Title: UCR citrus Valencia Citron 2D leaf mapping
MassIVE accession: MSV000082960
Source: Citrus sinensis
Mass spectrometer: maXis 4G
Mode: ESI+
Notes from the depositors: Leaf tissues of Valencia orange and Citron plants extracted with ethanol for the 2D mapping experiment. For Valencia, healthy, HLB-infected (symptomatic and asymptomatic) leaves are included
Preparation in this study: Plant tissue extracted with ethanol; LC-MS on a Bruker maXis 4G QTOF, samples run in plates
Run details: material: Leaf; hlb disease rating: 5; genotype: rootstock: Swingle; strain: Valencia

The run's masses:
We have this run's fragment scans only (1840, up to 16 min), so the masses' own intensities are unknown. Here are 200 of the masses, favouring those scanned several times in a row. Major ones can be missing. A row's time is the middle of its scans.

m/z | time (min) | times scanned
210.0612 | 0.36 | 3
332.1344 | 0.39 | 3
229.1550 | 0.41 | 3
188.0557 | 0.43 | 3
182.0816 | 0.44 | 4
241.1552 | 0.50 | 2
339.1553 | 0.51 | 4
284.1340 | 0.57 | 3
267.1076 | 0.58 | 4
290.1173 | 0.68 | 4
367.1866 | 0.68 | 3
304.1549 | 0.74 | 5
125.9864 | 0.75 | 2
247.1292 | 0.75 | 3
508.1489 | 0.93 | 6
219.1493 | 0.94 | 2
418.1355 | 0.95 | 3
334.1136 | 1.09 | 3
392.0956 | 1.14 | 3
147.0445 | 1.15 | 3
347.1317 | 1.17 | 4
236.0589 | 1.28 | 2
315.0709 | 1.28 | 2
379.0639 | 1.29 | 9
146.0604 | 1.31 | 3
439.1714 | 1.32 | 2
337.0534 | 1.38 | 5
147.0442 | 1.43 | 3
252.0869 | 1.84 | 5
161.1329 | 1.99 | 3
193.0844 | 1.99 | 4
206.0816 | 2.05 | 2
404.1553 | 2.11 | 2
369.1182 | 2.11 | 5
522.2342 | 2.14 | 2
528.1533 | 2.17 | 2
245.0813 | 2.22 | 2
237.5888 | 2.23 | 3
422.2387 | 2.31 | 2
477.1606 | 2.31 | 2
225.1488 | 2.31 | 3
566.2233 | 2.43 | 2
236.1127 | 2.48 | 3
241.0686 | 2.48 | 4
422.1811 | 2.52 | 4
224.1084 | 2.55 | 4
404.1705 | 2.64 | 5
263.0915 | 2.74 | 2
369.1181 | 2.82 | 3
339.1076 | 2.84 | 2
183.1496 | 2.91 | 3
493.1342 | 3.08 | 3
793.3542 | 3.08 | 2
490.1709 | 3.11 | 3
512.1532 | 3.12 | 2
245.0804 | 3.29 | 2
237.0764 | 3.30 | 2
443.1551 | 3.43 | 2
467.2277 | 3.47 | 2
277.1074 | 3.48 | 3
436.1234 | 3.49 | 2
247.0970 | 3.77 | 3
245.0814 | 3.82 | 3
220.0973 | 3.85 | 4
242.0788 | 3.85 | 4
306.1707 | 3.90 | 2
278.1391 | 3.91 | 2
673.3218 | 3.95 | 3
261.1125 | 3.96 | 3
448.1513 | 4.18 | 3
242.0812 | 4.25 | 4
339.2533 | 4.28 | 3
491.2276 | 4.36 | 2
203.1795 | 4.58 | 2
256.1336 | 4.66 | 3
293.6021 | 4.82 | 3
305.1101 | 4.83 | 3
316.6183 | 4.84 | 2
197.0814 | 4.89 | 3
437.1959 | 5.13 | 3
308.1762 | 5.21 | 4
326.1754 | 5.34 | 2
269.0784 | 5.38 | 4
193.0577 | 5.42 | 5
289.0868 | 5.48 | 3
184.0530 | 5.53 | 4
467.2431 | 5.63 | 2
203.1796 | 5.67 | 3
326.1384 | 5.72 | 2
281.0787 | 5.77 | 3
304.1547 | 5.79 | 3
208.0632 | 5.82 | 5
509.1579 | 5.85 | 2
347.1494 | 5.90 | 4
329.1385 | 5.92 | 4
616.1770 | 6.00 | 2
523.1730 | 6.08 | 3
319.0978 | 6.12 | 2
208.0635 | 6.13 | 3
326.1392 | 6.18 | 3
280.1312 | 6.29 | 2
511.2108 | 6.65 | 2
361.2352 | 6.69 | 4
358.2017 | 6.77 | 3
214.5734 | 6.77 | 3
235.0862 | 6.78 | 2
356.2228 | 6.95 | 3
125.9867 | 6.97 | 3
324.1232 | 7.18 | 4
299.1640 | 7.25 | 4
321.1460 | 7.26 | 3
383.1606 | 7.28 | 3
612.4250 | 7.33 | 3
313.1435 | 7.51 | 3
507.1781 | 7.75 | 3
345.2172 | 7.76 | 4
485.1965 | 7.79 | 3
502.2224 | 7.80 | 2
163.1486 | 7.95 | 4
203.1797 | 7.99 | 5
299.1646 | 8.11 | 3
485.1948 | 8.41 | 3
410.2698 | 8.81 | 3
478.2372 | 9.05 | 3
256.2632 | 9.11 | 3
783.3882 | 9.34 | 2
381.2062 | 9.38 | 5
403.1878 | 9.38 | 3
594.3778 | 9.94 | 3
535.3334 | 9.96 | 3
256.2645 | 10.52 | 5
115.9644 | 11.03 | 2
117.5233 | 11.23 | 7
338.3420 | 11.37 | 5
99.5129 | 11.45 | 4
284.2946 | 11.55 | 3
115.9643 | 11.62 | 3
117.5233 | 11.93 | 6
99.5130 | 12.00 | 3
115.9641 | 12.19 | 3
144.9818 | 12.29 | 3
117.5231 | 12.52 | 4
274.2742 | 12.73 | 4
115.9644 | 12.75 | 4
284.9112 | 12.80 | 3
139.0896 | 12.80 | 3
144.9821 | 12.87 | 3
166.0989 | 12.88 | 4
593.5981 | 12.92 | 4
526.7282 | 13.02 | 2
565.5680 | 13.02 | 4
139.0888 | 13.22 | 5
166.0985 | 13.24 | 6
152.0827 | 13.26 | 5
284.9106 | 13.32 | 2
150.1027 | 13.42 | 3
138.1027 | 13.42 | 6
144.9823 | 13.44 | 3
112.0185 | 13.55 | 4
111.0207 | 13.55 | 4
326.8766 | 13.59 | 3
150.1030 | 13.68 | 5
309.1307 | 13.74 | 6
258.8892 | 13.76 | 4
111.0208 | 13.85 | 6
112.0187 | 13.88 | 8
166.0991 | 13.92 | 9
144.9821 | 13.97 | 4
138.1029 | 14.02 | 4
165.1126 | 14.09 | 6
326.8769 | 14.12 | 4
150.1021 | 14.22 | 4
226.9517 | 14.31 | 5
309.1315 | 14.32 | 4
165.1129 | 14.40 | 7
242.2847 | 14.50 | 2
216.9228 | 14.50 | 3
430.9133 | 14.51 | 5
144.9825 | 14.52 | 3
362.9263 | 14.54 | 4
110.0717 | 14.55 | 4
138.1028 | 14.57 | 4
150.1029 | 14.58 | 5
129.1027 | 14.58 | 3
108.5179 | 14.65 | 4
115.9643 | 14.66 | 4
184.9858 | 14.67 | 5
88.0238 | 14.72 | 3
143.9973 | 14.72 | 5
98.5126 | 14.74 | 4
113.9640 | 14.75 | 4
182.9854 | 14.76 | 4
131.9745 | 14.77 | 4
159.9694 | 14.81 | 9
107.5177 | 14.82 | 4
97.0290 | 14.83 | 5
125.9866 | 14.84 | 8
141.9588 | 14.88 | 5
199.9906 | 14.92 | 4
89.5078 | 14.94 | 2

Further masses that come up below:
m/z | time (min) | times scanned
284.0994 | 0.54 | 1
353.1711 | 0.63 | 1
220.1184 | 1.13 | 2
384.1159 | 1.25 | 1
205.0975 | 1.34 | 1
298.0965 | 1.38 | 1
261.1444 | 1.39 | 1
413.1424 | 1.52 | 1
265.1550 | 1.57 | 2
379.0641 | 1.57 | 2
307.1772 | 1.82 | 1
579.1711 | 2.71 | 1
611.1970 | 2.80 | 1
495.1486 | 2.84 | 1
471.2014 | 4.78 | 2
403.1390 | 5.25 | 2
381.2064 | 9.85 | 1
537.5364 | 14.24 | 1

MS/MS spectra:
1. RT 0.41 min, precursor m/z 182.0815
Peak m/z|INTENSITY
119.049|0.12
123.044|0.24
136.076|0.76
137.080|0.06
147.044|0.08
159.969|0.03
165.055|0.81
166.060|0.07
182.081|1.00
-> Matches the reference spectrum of Tyrosine. Formula C9H11NO3, ion [M+H]+, structure NC(Cc1ccc(O)cc1)C(=O)O.
Fragment ions:
182.081: C9H12NO3+ (precursor)
165.055: C9H9O3+ (loss of NH3)
147.044: C9H7O2+ (loss of H2O + NH3)
136.076: C8H10NO+ (loss of CH2O2)
123.044: C7H7O2+ (loss of C2H5NO)
119.049: C8H7O+ (loss of CH5NO2)

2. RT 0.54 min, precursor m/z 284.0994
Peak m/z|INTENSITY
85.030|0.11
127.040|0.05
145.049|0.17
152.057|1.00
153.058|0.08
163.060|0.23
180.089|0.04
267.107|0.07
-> [M+H]+ of C10H13N5O5; a weak lead is Guanosine, Nc1nc2c(ncn2C2OC(CO)C(O)C2O)c(=O)[nH]1 or something close to it. Confidence 0.61. Likely class: Purine nucleosides.
Possible structures for C10H13N5O5 [M+H]+ (probability):
Crotonoside, Nc1nc(O)nc2c1ncn2C1OC(CO)C(O)C1O: 0.05
Guanosine, Nc1nc2c(ncn2C2OC(CO)C(O)C2O)c(=O)[nH]1: 0.05
something else: 0.90
Fragment ions:
180.089: C7H10N5O+ (loss of C3H4O4)
163.060: C6H11O5+ (loss of C4H3N5)
152.057: C5H6N5O+ (loss of C5H8O4)
145.049: C6H9O4+ (loss of C4H5N5O)
127.040: C6H7O3+ (loss of C4H7N5O2)

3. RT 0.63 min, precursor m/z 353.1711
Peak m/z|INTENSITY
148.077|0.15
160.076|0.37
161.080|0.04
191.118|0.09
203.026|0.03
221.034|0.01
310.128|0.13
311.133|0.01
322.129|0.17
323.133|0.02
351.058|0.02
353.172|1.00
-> [M+H]+ of C17H24N2O6; a weak lead is CNCCc1c[nH]c2ccc(OC3OC(CO)C(O)C(O)C3O)cc12 or something close to it. Confidence 0.63.
Fragment ions:
353.172: C17H25N2O6+ (precursor)
322.129: C16H20NO6+ (loss of CH5N)
310.128: C15H20NO6+ (loss of C2H5N)
191.118: C11H15N2O+ (loss of C6H10O5)
160.076: C10H10NO+ (loss of C7H15NO5)
148.077: C9H10NO+

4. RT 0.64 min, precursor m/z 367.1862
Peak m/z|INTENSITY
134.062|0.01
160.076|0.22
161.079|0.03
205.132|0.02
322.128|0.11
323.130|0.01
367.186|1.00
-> [M+H]+ of C18H26N2O6; a weak lead is CN(C)CCc1c[nH]c2ccc(OC3OC(CO)C(O)C(O)C3O)cc12 or something close to it. Confidence 0.54.
Fragment ions:
367.186: C18H27N2O6+ (precursor)
322.128: C16H20NO6+ (loss of C2H7N)
160.076: C10H10NO+

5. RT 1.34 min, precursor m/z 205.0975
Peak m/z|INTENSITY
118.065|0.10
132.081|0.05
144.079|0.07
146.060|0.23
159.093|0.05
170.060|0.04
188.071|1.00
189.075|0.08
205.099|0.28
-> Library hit: Tryptophan; C11H12N2O2; [M+H]+; NC(Cc1c[nH]c2ccccc12)C(=O)O. The isomer O=C(O)CNCc1c[nH]c2ccccc12 fits about as well.
Fragment ions:
205.099: C11H13N2O2+ (precursor)
188.071: C11H10NO2+ (loss of NH3)
170.060: C11H8NO+ (loss of H2O + NH3)
159.093: C10H11N2+ (loss of CH2O2)
146.060: C9H8NO+ (loss of C2H5NO)
132.081: C9H10N+ (loss of C2H3NO2)
118.065: C8H8N+ (loss of C3H5NO2)

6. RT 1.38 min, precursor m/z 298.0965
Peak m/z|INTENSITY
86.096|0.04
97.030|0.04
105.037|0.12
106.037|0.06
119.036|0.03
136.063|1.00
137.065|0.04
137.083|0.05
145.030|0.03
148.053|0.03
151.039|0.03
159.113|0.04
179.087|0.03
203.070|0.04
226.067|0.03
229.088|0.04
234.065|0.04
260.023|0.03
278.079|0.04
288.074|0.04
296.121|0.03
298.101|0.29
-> [M+H]+ of C11H15N5O3S; best candidate, uncertain: 5'-methylthioadenosine, CSCC1OC(n2cnc3c(N)ncnc32)C(O)C1O. Confidence 0.57. Likely class: 5'-deoxyribonucleosides.
Possible structures for C11H15N5O3S [M+H]+ (probability):
5'-methylthioadenosine, CSCC1OC(n2cnc3c(N)ncnc32)C(O)C1O: 0.57
something else: 0.43
Fragment ions:
136.063: C5H6N5+ (loss of C6H10O3S)
105.037: C4H9OS+ (loss of C7H7N5O2)
86.096: C5H12N+

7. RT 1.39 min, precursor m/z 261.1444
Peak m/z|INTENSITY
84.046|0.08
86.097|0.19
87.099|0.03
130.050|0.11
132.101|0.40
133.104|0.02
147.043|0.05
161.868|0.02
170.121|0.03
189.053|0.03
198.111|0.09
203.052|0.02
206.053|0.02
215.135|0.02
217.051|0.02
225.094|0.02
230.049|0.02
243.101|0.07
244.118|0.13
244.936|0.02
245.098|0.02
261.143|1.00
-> [M+H]+ of C11H20N2O5; a weak lead is gamma-Glutamylleucine, CC(C)CC(NC(=O)CCC(N)C(=O)O)C(=O)O or something close to it. A better scan would help confirm this. Confidence 0.54.
Possible structures for C11H20N2O5 [M+H]+ (probability):
gamma-Glutamylleucine, CC(C)CC(NC(=O)CCC(N)C(=O)O)C(=O)O: 0.37
gamma-Glu-Ile, CCC(C)C(NC(=O)CCC(N)C(=O)O)C(=O)O: 0.23
2-[[(4S)-4-amino-4-carboxybutanoyl]amino]hexanoic acid, CCCCC(NC(=O)CCC(N)C(=O)O)C(=O)O: 0.04
something else: 0.36
Fragment ions:
261.143: C11H21N2O5+ (precursor)
244.118: C11H18NO5+ (loss of NH3)
132.101: C6H14NO2+ (loss of C5H7NO3)
130.050: C5H8NO3+ (loss of C6H13NO2)
86.097: C5H12N+ (loss of C6H9NO5)

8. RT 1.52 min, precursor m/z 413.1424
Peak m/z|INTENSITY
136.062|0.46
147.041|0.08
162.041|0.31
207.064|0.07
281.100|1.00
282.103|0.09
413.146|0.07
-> C15H20N6O8, [M+H]+: N6-Threonylcarbamoyladenosine or an isomer (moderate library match). c1nc(NC(=O)NC(C(=O)O)C(C)O)c2ncn(C3OC(CO)C(O)C3O)c2n1. Class: Nucleosides, nucleotides, and analogues > Purine nucleosides.
Fragment ions:
413.146: C15H21N6O8+ (precursor)
281.100: C10H13N6O4+ (loss of C5H8O4)
162.041: C6H4N5O+
136.062: C5H6N5+

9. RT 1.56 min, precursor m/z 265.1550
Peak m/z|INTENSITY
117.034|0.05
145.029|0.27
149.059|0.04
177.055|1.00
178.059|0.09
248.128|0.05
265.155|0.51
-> C14H20N2O3, seen as [M+H]+. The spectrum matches Feruloylputrescine, COc1cc(C=CC(=O)NCCCCN)ccc1O (MSI level 2). Belongs to Phenylpropanoids and polyketides / Cinnamic acids and derivatives.
Fragment ions:
265.155: C14H21N2O3+ (precursor)
248.128: C14H18NO3+ (loss of NH3)
177.055: C10H9O3+ feruloyl acylium
149.059: C9H9O2+ from *C=Cc1ccc(O)c(OC)c1
145.029: C9H5O2+
117.034: C8H5O+ (loss of C6H16N2O2)

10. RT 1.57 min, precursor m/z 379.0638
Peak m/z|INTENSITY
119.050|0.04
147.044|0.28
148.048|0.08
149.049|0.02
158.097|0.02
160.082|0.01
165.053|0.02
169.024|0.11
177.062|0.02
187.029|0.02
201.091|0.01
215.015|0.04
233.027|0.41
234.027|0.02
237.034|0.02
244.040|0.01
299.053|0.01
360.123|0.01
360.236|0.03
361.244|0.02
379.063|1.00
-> [M+Na]+ of C15H16O10; a weak lead is Coumaroyl + C6H9O8, O=C(C=Cc1ccc(O)cc1)OC(C(=O)O)C(O)C(O)C(O)C(=O)O or something close to it. A better scan would help confirm this. Confidence 0.54.
Possible structures for C15H16O10 [M+Na]+ (probability):
Coumaroyl + C6H9O8, O=C(C=Cc1ccc(O)cc1)OC(C(=O)O)C(O)C(O)C(O)C(=O)O: 0.22
something else: 0.78
Fragment ions:
379.063: C15H16NaO10+ (precursor)
233.027: C6H10NaO8+ (loss of C9H6O2)
165.053: C7H10NaO3+
147.044: C9H7O2+
119.050: C8H7O+

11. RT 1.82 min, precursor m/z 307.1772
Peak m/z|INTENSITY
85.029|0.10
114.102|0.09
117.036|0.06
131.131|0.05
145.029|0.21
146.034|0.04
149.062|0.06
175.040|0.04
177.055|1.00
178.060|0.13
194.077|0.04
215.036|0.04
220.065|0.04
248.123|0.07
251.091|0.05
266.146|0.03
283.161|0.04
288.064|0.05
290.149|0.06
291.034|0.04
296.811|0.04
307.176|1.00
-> Likely Feruloyl agmatine, COc1cc(C=CC(=O)NCCCCNC(=N)N)ccc1O (C15H22N4O3, [M+H]+). A better scan would help confirm this. Confidence 0.74.
Possible structures for C15H22N4O3 [M+H]+ (probability):
Feruloyl agmatine, COc1cc(C=CC(=O)NCCCCNC(=N)N)ccc1O: 0.74
something else: 0.26
Fragment ions:
307.176: C15H23N4O3+ (precursor)
177.055: C10H9O3+ feruloyl acylium
175.040: C10H7O3+ (loss of C5H16N4)
145.029: C9H5O2+ (loss of C6H18N4O)
114.102: C5H12N3+ from *CCCCNC(=N)N
85.029: C4H5O2+

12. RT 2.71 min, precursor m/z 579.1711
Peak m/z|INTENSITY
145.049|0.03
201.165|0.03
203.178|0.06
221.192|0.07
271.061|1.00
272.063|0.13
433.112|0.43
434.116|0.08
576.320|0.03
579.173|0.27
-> [M+H]+ of C27H30O14; a weak lead is Isorhoifolin, CC1OC(OCC2OC(Oc3cc(O)c4c(=O)cc(-c5ccc(O)cc5)oc4c3)C(O)C(O)C2O)C(O)C(O)C1O or something close to it. Confidence 0.66.
Fragment ions:
579.173: C27H31O14+ (precursor)
433.112: C21H21O10+ (loss of C6H10O4)
271.061: C15H11O5+

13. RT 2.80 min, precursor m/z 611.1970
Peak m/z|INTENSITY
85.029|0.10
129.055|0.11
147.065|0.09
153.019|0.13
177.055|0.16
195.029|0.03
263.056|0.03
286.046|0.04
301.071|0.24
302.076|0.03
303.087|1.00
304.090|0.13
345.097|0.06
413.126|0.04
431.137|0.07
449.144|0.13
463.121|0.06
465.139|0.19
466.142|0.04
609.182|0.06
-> Formula C28H34O15, ion [M+H]+. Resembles Hesperidin (COc1ccc(C2CC(=O)c3c(O)cc(OC4OC(COC5OC(C)C(O)C(O)C5O)C(O)C(O)C4O)cc3O2)cc1O) but not peak for peak; possibly an isomer. The isomer 7-[(2-O-alpha-L-Rhamnopyranosyl-beta-D-glucopyranosyl)oxy]-4',5-dihydroxy-3'-methoxyflavanone (COc1cc(C2CC(=O)c3c(O)cc(OC4OC(CO)C(O)C(O)C4OC4OC(C)C(O)C(O)C4O)cc3O2)ccc1O) fits about as well. Class: Flavonoids.
Fragment ions:
465.139: C22H25O11+ (loss of C6H10O4)
449.144: C22H25O10+ (loss of C6H10O5)
345.097: C18H17O7+
303.087: C16H15O6+
301.071: C16H13O6+
263.056: C13H11O6+
195.029: C9H7O5+
177.055: C10H9O3+
153.019: C7H5O4+
129.055: C6H9O3+
85.029: C4H5O2+

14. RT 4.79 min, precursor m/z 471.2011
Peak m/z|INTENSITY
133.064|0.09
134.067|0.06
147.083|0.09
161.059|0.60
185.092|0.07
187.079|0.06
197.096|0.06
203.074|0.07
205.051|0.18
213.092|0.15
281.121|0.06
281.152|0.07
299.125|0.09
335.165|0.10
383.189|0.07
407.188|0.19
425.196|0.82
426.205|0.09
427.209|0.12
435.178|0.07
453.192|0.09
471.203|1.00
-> [M+H]+ of C26H30O8; best candidate, uncertain: Limonin, CC1(C)OC2CC(=O)OCC23C1CC(=O)C1(C)C3CCC2(C)C(c3ccoc3)OC(=O)C3OC321. A better scan would help confirm this. Confidence 0.53.
Possible structures for C26H30O8 [M+H]+ (probability):
Limonin, CC1(C)OC2CC(=O)OCC23C1CC(=O)C1(C)C3CCC2(C)C(c3ccoc3)OC(=O)C3OC321: 0.53
CC1(C)OC2CC(=O)OCC23C1CC(=O)C1(C)C3CCC2(C)C(c3ccco3)OC(=O)C3OC321: 0.10
CC12COC3C1C(C)(C=CC(=O)O2)C1CCC2(C)C(c4ccoc4)OC(=O)C4OC42C1(C)C3O: 0.05
CC1(O)CC2CC(=O)OCC23C1CC(=O)C1(C)C3CCC2(C)C(c3ccoc3)OC(=O)C3OC321: 0.04
CC1(C)OC2CCC(=O)OC23C1CC(=O)C1(C)C3CCC2(C)C(c3ccoc3)OC(=O)C3OC321: 0.04
something else: 0.24
Fragment ions:
471.203: C26H31O8+ (precursor)
453.192: C26H29O7+ (loss of H2O)
426.205: C25H30O6+•
425.196: C25H29O6+ (loss of CH2O2)
335.165: C22H23O3+ (loss of C4H8O5)
213.092: C14H13O2+
197.096: C14H13O+
161.059: C10H9O2+
133.064: C9H9O+

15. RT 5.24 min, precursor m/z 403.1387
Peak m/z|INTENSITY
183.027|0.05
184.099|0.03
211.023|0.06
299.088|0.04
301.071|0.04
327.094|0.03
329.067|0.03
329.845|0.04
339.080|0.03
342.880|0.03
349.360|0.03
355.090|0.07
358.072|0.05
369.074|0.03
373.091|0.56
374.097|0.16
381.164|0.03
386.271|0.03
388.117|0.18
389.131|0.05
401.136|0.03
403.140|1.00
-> [M+H]+ of C21H22O8; a weak lead is Nobiletin, COc1ccc(-c2cc(=O)c3c(OC)c(OC)c(OC)c(OC)c3o2)cc1OC or something close to it. Confidence 0.69. Likely class: Flavonoids.
Possible structures for C21H22O8 [M+H]+ (probability):
Nobiletin, COc1ccc(-c2cc(=O)c3c(OC)c(OC)c(OC)c(OC)c3o2)cc1OC: 0.25
COc1ccc(OC)c(-c2cc(=O)c3c(OC)c(OC)c(OC)c(OC)c3o2)c1: 0.06
Hexamethylquercetagetin, COc1ccc(-c2oc3cc(OC)c(OC)c(OC)c3c(=O)c2OC)cc1OC: 0.05
something else: 0.64
Fragment ions:
403.140: C21H23O8+ (precursor)
388.117: C20H20O8+•
373.091: C19H17O8+ (loss of C2H6)
329.067: C17H13O7+ (loss of C4H10O)
301.071: C16H13O6+ (loss of C5H10O2)
211.023: C9H7O6+ (loss of C12H16O2)

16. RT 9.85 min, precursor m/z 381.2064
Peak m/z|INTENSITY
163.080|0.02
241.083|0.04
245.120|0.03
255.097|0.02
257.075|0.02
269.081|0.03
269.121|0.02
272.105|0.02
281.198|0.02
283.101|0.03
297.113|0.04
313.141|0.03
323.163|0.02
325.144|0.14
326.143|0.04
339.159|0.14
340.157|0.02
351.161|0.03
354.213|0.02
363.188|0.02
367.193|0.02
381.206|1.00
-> Likely Clausarin, C=CC(C)(C)c1cc2c(O)c3c(c(C(C)(C)C=C)c2oc1=O)OC(C)(C)C=C3 or a close isomer (C24H28O4, [M+H]+).

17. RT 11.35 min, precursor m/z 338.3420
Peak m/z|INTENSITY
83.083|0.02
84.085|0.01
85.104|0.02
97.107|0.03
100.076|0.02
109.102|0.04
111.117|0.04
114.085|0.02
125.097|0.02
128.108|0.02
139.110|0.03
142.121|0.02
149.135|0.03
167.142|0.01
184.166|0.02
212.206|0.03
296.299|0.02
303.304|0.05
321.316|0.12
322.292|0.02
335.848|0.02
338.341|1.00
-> Probably FA 22:1 amide, C22H43NO, as [M+H]+.

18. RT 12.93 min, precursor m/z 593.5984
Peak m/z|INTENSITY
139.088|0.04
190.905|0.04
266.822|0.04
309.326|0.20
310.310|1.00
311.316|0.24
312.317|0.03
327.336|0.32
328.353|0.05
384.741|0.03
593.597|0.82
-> [M+H]+ of C38H76N2O2; a weak lead is CCCCCCCCCCCCCCCCCC(=O)NCCNC(=O)CCCCCCCCCCCCCCCCC or something close to it. A better scan would help confirm this. Confidence 0.61.
Fragment ions:
593.597: C38H77N2O2+ (precursor)
310.310: C20H40NO+

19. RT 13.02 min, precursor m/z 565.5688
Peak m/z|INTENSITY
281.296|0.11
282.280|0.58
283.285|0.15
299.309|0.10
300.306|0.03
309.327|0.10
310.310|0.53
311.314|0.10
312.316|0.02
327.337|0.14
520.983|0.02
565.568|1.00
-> Likely N-[2-(hexadecanoylamino)ethyl]octadecanamide, CCCCCCCCCCCCCCCCCC(=O)NCCNC(=O)CCCCCCCCCCCCCCC or a close isomer (C36H72N2O2, [M+H]+). A better scan would help confirm this. Confidence 0.74.
Fragment ions:
565.568: C36H73N2O2+ (precursor)
327.337: C20H43N2O+
310.310: C20H40NO+
309.327: C20H41N2+
282.280: C18H36NO+
281.296: C18H37N2+

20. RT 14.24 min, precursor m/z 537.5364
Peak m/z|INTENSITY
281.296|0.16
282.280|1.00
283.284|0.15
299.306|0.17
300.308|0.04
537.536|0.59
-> [M+H]+ of C34H68N2O2; a weak lead is N-[2-(hexadecanoylamino)ethyl]hexadecanamide, CCCCCCCCCCCCCCCC(=O)NCCNC(=O)CCCCCCCCCCCCCCC or something close to it. Confidence 0.68.
Fragment ions:
537.536: C34H69N2O2+ (precursor)
299.306: C18H39N2O+
282.280: C18H36NO+
281.296: C18H37N2+

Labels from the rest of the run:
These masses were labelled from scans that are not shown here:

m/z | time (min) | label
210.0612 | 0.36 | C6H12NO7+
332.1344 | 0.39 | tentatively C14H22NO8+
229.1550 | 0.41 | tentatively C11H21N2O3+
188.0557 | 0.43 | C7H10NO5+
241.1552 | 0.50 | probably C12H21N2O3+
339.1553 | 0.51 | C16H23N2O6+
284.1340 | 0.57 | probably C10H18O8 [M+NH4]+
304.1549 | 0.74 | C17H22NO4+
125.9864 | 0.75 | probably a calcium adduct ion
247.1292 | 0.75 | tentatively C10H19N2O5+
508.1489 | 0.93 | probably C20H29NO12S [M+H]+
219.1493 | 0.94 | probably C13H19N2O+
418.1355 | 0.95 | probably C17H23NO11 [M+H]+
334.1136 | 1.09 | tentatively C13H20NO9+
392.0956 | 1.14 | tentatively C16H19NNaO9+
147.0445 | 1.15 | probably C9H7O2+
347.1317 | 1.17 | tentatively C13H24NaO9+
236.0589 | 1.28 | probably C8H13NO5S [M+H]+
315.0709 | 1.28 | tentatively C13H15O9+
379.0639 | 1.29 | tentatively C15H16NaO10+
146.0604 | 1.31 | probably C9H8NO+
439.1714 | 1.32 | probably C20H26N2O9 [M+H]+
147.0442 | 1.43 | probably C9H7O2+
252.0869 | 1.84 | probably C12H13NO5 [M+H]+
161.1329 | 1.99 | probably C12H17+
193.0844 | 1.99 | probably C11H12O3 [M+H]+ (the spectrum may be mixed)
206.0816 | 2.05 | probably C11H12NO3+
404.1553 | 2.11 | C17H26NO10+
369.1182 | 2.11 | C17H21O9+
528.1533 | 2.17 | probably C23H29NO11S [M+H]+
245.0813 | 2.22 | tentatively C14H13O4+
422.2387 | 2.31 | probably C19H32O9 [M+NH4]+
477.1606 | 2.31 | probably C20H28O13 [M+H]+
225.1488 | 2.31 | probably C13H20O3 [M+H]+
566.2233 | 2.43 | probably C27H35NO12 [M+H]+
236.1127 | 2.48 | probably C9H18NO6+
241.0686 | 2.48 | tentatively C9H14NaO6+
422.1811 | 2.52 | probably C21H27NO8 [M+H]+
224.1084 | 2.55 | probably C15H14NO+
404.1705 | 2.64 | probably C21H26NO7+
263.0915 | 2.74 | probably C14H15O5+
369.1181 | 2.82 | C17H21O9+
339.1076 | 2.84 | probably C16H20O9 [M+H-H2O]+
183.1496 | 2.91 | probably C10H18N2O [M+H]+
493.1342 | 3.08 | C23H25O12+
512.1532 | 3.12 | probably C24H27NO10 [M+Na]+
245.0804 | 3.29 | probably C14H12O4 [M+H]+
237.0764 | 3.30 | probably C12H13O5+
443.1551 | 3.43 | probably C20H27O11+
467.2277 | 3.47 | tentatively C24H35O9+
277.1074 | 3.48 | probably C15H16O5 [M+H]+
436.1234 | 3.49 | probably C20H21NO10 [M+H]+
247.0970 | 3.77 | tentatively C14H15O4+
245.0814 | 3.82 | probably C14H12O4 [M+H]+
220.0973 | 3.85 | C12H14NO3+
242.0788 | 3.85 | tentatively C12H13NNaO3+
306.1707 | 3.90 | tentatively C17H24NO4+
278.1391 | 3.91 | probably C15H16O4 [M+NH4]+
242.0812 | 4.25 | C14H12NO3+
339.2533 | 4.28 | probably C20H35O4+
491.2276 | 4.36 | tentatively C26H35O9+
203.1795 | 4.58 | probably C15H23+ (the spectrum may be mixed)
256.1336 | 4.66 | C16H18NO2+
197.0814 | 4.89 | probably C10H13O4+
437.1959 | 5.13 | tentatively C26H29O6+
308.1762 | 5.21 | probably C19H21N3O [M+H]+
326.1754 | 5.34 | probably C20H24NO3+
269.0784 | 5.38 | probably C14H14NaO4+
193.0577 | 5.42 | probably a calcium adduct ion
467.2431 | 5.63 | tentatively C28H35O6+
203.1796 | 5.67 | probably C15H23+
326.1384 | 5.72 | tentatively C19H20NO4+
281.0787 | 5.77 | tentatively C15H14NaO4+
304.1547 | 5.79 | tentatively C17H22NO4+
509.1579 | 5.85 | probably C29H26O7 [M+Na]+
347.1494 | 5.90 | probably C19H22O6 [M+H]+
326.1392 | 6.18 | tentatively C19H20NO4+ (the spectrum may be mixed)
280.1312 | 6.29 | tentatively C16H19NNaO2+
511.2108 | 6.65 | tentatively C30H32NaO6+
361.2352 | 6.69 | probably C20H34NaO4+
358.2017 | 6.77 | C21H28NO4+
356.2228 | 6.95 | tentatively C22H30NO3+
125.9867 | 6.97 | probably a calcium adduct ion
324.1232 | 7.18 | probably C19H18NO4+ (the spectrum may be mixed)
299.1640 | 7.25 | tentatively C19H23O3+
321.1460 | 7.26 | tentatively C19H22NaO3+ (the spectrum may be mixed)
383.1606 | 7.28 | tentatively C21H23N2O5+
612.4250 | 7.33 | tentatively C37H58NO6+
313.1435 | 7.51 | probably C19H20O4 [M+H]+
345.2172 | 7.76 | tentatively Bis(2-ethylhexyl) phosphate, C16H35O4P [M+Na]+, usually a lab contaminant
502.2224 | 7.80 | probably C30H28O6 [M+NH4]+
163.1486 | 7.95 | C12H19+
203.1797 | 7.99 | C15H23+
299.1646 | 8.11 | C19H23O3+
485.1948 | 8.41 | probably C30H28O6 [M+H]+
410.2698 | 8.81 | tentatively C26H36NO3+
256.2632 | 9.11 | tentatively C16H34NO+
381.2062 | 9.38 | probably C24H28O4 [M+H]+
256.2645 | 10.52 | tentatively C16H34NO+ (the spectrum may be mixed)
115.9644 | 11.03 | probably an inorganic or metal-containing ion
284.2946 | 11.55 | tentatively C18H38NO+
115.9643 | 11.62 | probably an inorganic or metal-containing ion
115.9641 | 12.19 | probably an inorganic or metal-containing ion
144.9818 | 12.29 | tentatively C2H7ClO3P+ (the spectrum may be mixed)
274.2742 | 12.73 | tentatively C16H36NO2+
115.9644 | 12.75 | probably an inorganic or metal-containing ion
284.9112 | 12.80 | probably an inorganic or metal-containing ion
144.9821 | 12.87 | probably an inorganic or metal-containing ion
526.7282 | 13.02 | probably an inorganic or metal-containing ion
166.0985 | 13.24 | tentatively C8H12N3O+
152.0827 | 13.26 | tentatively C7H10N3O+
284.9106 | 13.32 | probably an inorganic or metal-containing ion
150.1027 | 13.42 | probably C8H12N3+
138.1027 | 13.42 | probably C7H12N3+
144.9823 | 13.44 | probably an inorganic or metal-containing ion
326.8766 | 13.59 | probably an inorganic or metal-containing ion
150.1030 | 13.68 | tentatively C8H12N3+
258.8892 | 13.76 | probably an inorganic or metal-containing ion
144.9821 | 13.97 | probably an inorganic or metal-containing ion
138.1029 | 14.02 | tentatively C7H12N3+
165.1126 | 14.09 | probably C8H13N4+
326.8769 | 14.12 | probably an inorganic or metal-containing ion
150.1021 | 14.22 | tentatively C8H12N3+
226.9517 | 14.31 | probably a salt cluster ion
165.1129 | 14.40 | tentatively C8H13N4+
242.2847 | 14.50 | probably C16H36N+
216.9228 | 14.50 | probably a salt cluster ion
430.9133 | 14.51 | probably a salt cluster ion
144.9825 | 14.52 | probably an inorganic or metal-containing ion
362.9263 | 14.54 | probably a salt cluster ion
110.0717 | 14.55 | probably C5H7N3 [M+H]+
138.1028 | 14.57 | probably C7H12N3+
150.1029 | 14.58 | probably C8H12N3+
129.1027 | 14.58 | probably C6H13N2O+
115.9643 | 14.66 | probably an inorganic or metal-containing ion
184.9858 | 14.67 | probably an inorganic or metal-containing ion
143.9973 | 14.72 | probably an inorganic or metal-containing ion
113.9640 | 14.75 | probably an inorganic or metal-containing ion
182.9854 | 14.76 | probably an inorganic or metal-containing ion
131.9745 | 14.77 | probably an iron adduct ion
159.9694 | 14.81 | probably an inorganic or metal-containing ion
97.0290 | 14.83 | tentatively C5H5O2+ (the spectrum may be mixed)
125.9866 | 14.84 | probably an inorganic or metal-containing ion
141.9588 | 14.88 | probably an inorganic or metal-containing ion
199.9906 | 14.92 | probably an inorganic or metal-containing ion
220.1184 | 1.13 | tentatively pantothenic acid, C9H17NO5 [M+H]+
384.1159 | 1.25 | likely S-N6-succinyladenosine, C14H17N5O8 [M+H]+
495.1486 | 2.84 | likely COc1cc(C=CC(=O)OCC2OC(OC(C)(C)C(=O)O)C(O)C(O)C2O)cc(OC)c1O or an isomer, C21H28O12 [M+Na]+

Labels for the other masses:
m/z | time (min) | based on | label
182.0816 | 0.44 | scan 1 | putatively Tyrosine, C9H11NO3 [M+H]+
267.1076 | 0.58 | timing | probably [M+H]+ of the molecule that gives 284.1340 (C10H18O8)
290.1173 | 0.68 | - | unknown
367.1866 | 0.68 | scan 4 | tentatively CN(C)CCc1c[nH]c2ccc(OC3OC(CO)C(O)C(O)C3O)cc12 or an isomer, C18H26N2O6 [M+H]+
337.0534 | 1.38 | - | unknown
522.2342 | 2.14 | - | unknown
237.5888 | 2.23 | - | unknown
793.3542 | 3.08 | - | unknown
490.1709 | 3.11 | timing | probably [M+H]+ of the molecule that gives 512.1532 (C24H27NO10)
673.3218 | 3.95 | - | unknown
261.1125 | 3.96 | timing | probably [M+H]+ of the molecule that gives 278.1391 (C15H16O4)
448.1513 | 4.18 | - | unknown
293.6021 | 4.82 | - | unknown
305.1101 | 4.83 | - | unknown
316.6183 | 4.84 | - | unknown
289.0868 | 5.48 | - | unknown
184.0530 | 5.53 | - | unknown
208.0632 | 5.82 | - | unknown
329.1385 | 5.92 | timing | probably [M+H-H2O]+ of the molecule that gives 347.1494 (C19H22O6)
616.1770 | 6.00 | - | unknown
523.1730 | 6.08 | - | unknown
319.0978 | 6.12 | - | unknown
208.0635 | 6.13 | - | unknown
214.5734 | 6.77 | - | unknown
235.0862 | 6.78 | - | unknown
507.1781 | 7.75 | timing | probably [M+Na]+ of the molecule that gives 502.2224 (C30H28O6)
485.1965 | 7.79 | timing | probably [M+H]+ of the molecule that gives 502.2224 (C30H28O6)
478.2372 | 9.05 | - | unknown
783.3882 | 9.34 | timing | probably [2M+Na]+ of the molecule that gives 381.2062 (C24H28O4)
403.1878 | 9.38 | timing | probably [M+Na]+ of the molecule that gives 381.2062 (C24H28O4)
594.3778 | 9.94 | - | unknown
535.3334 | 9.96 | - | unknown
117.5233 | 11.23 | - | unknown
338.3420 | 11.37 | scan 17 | likely FA 22:1 amide, C22H43NO [M+H]+, usually a lab contaminant
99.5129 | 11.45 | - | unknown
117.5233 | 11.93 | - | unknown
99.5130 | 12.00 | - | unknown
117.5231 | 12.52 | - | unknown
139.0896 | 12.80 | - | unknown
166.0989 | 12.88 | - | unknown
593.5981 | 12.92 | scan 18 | tentatively CCCCCCCCCCCCCCCCCC(=O)NCCNC(=O)CCCCCCCCCCCCCCCCC or an isomer, C38H76N2O2 [M+H]+, usually a lab contaminant
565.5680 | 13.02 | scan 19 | likely N-[2-(hexadecanoylamino)ethyl]octadecanamide or an isomer, C36H72N2O2 [M+H]+, usually a lab contaminant
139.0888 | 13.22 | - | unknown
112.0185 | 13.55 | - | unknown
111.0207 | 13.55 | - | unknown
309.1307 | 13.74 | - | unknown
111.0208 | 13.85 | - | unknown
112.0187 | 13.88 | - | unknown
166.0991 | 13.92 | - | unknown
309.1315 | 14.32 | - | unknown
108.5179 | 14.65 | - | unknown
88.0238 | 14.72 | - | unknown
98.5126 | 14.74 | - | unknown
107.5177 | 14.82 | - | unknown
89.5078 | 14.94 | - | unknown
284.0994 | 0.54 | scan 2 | tentatively Guanosine or an isomer, C10H13N5O5 [M+H]+
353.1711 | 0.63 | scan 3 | tentatively CNCCc1c[nH]c2ccc(OC3OC(CO)C(O)C(O)C3O)cc12 or an isomer, C17H24N2O6 [M+H]+
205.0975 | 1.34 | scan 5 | putatively Tryptophan or an isomer, C11H12N2O2 [M+H]+
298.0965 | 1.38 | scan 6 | tentatively 5'-methylthioadenosine, C11H15N5O3S [M+H]+
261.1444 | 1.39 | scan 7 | tentatively gamma-Glutamylleucine or an isomer, C11H20N2O5 [M+H]+
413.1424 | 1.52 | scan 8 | tentatively N6-Threonylcarbamoyladenosine or an isomer, C15H20N6O8 [M+H]+
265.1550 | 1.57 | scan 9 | putatively Feruloylputrescine, C14H20N2O3 [M+H]+
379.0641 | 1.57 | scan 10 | tentatively Coumaroyl + C6H9O8 or an isomer, C15H16O10 [M+Na]+
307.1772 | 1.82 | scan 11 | likely Feruloyl agmatine, C15H22N4O3 [M+H]+
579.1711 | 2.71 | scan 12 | tentatively Isorhoifolin or an isomer, C27H30O14 [M+H]+
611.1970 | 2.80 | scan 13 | tentatively Hesperidin or an isomer, C28H34O15 [M+H]+
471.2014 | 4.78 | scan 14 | tentatively Limonin, C26H30O8 [M+H]+
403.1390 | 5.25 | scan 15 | tentatively Nobiletin or an isomer, C21H22O8 [M+H]+
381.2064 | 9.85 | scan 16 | likely Clausarin or an isomer, C24H28O4 [M+H]+
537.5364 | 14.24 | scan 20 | tentatively N-[2-(hexadecanoylamino)ethyl]hexadecanamide or an isomer, C34H68N2O2 [M+H]+, usually a lab contaminant

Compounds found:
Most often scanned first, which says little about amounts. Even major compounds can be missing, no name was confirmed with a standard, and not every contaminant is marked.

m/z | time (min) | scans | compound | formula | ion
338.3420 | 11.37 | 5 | likely FA 22:1 amide, usually a lab contaminant | C22H43NO | [M+H]+
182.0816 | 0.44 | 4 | putatively Tyrosine | C9H11NO3 | [M+H]+
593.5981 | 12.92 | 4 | tentatively CCCCCCCCCCCCCCCCCC(=O)NCCNC(=O)CCCCCCCCCCCCCCCCC or an isomer, usually a lab contaminant | C38H76N2O2 | [M+H]+
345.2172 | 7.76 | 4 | tentatively Bis(2-ethylhexyl) phosphate, usually a lab contaminant | C16H35O4P | [M+Na]+
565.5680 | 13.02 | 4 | likely N-[2-(hexadecanoylamino)ethyl]octadecanamide or an isomer, usually a lab contaminant | C36H72N2O2 | [M+H]+
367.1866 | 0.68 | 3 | tentatively CN(C)CCc1c[nH]c2ccc(OC3OC(CO)C(O)C(O)C3O)cc12 or an isomer | C18H26N2O6 | [M+H]+
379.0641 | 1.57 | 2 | tentatively Coumaroyl + C6H9O8 or an isomer | C15H16O10 | [M+Na]+
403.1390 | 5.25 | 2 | tentatively Nobiletin or an isomer | C21H22O8 | [M+H]+
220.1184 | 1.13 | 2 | tentatively pantothenic acid | C9H17NO5 | [M+H]+
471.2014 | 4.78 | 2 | tentatively Limonin | C26H30O8 | [M+H]+
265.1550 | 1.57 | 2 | putatively Feruloylputrescine | C14H20N2O3 | [M+H]+
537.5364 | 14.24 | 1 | tentatively N-[2-(hexadecanoylamino)ethyl]hexadecanamide or an isomer, usually a lab contaminant | C34H68N2O2 | [M+H]+
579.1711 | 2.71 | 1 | tentatively Isorhoifolin or an isomer | C27H30O14 | [M+H]+
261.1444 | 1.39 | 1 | tentatively gamma-Glutamylleucine or an isomer | C11H20N2O5 | [M+H]+
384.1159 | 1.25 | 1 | likely S-N6-succinyladenosine | C14H17N5O8 | [M+H]+
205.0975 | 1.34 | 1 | putatively Tryptophan or an isomer | C11H12N2O2 | [M+H]+
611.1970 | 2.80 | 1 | tentatively Hesperidin or an isomer | C28H34O15 | [M+H]+
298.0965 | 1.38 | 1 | tentatively 5'-methylthioadenosine | C11H15N5O3S | [M+H]+
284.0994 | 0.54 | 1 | tentatively Guanosine or an isomer | C10H13N5O5 | [M+H]+
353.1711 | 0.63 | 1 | tentatively CNCCc1c[nH]c2ccc(OC3OC(CO)C(O)C(O)C3O)cc12 or an isomer | C17H24N2O6 | [M+H]+
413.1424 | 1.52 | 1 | tentatively N6-Threonylcarbamoyladenosine or an isomer | C15H20N6O8 | [M+H]+
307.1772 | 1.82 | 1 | likely Feruloyl agmatine | C15H22N4O3 | [M+H]+
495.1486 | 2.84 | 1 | likely COc1cc(C=CC(=O)OCC2OC(OC(C)(C)C(=O)O)C(O)C(O)C2O)cc(OC)c1O or an isomer | C21H28O12 | [M+Na]+
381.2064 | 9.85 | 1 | likely Clausarin or an isomer | C24H28O4 | [M+H]+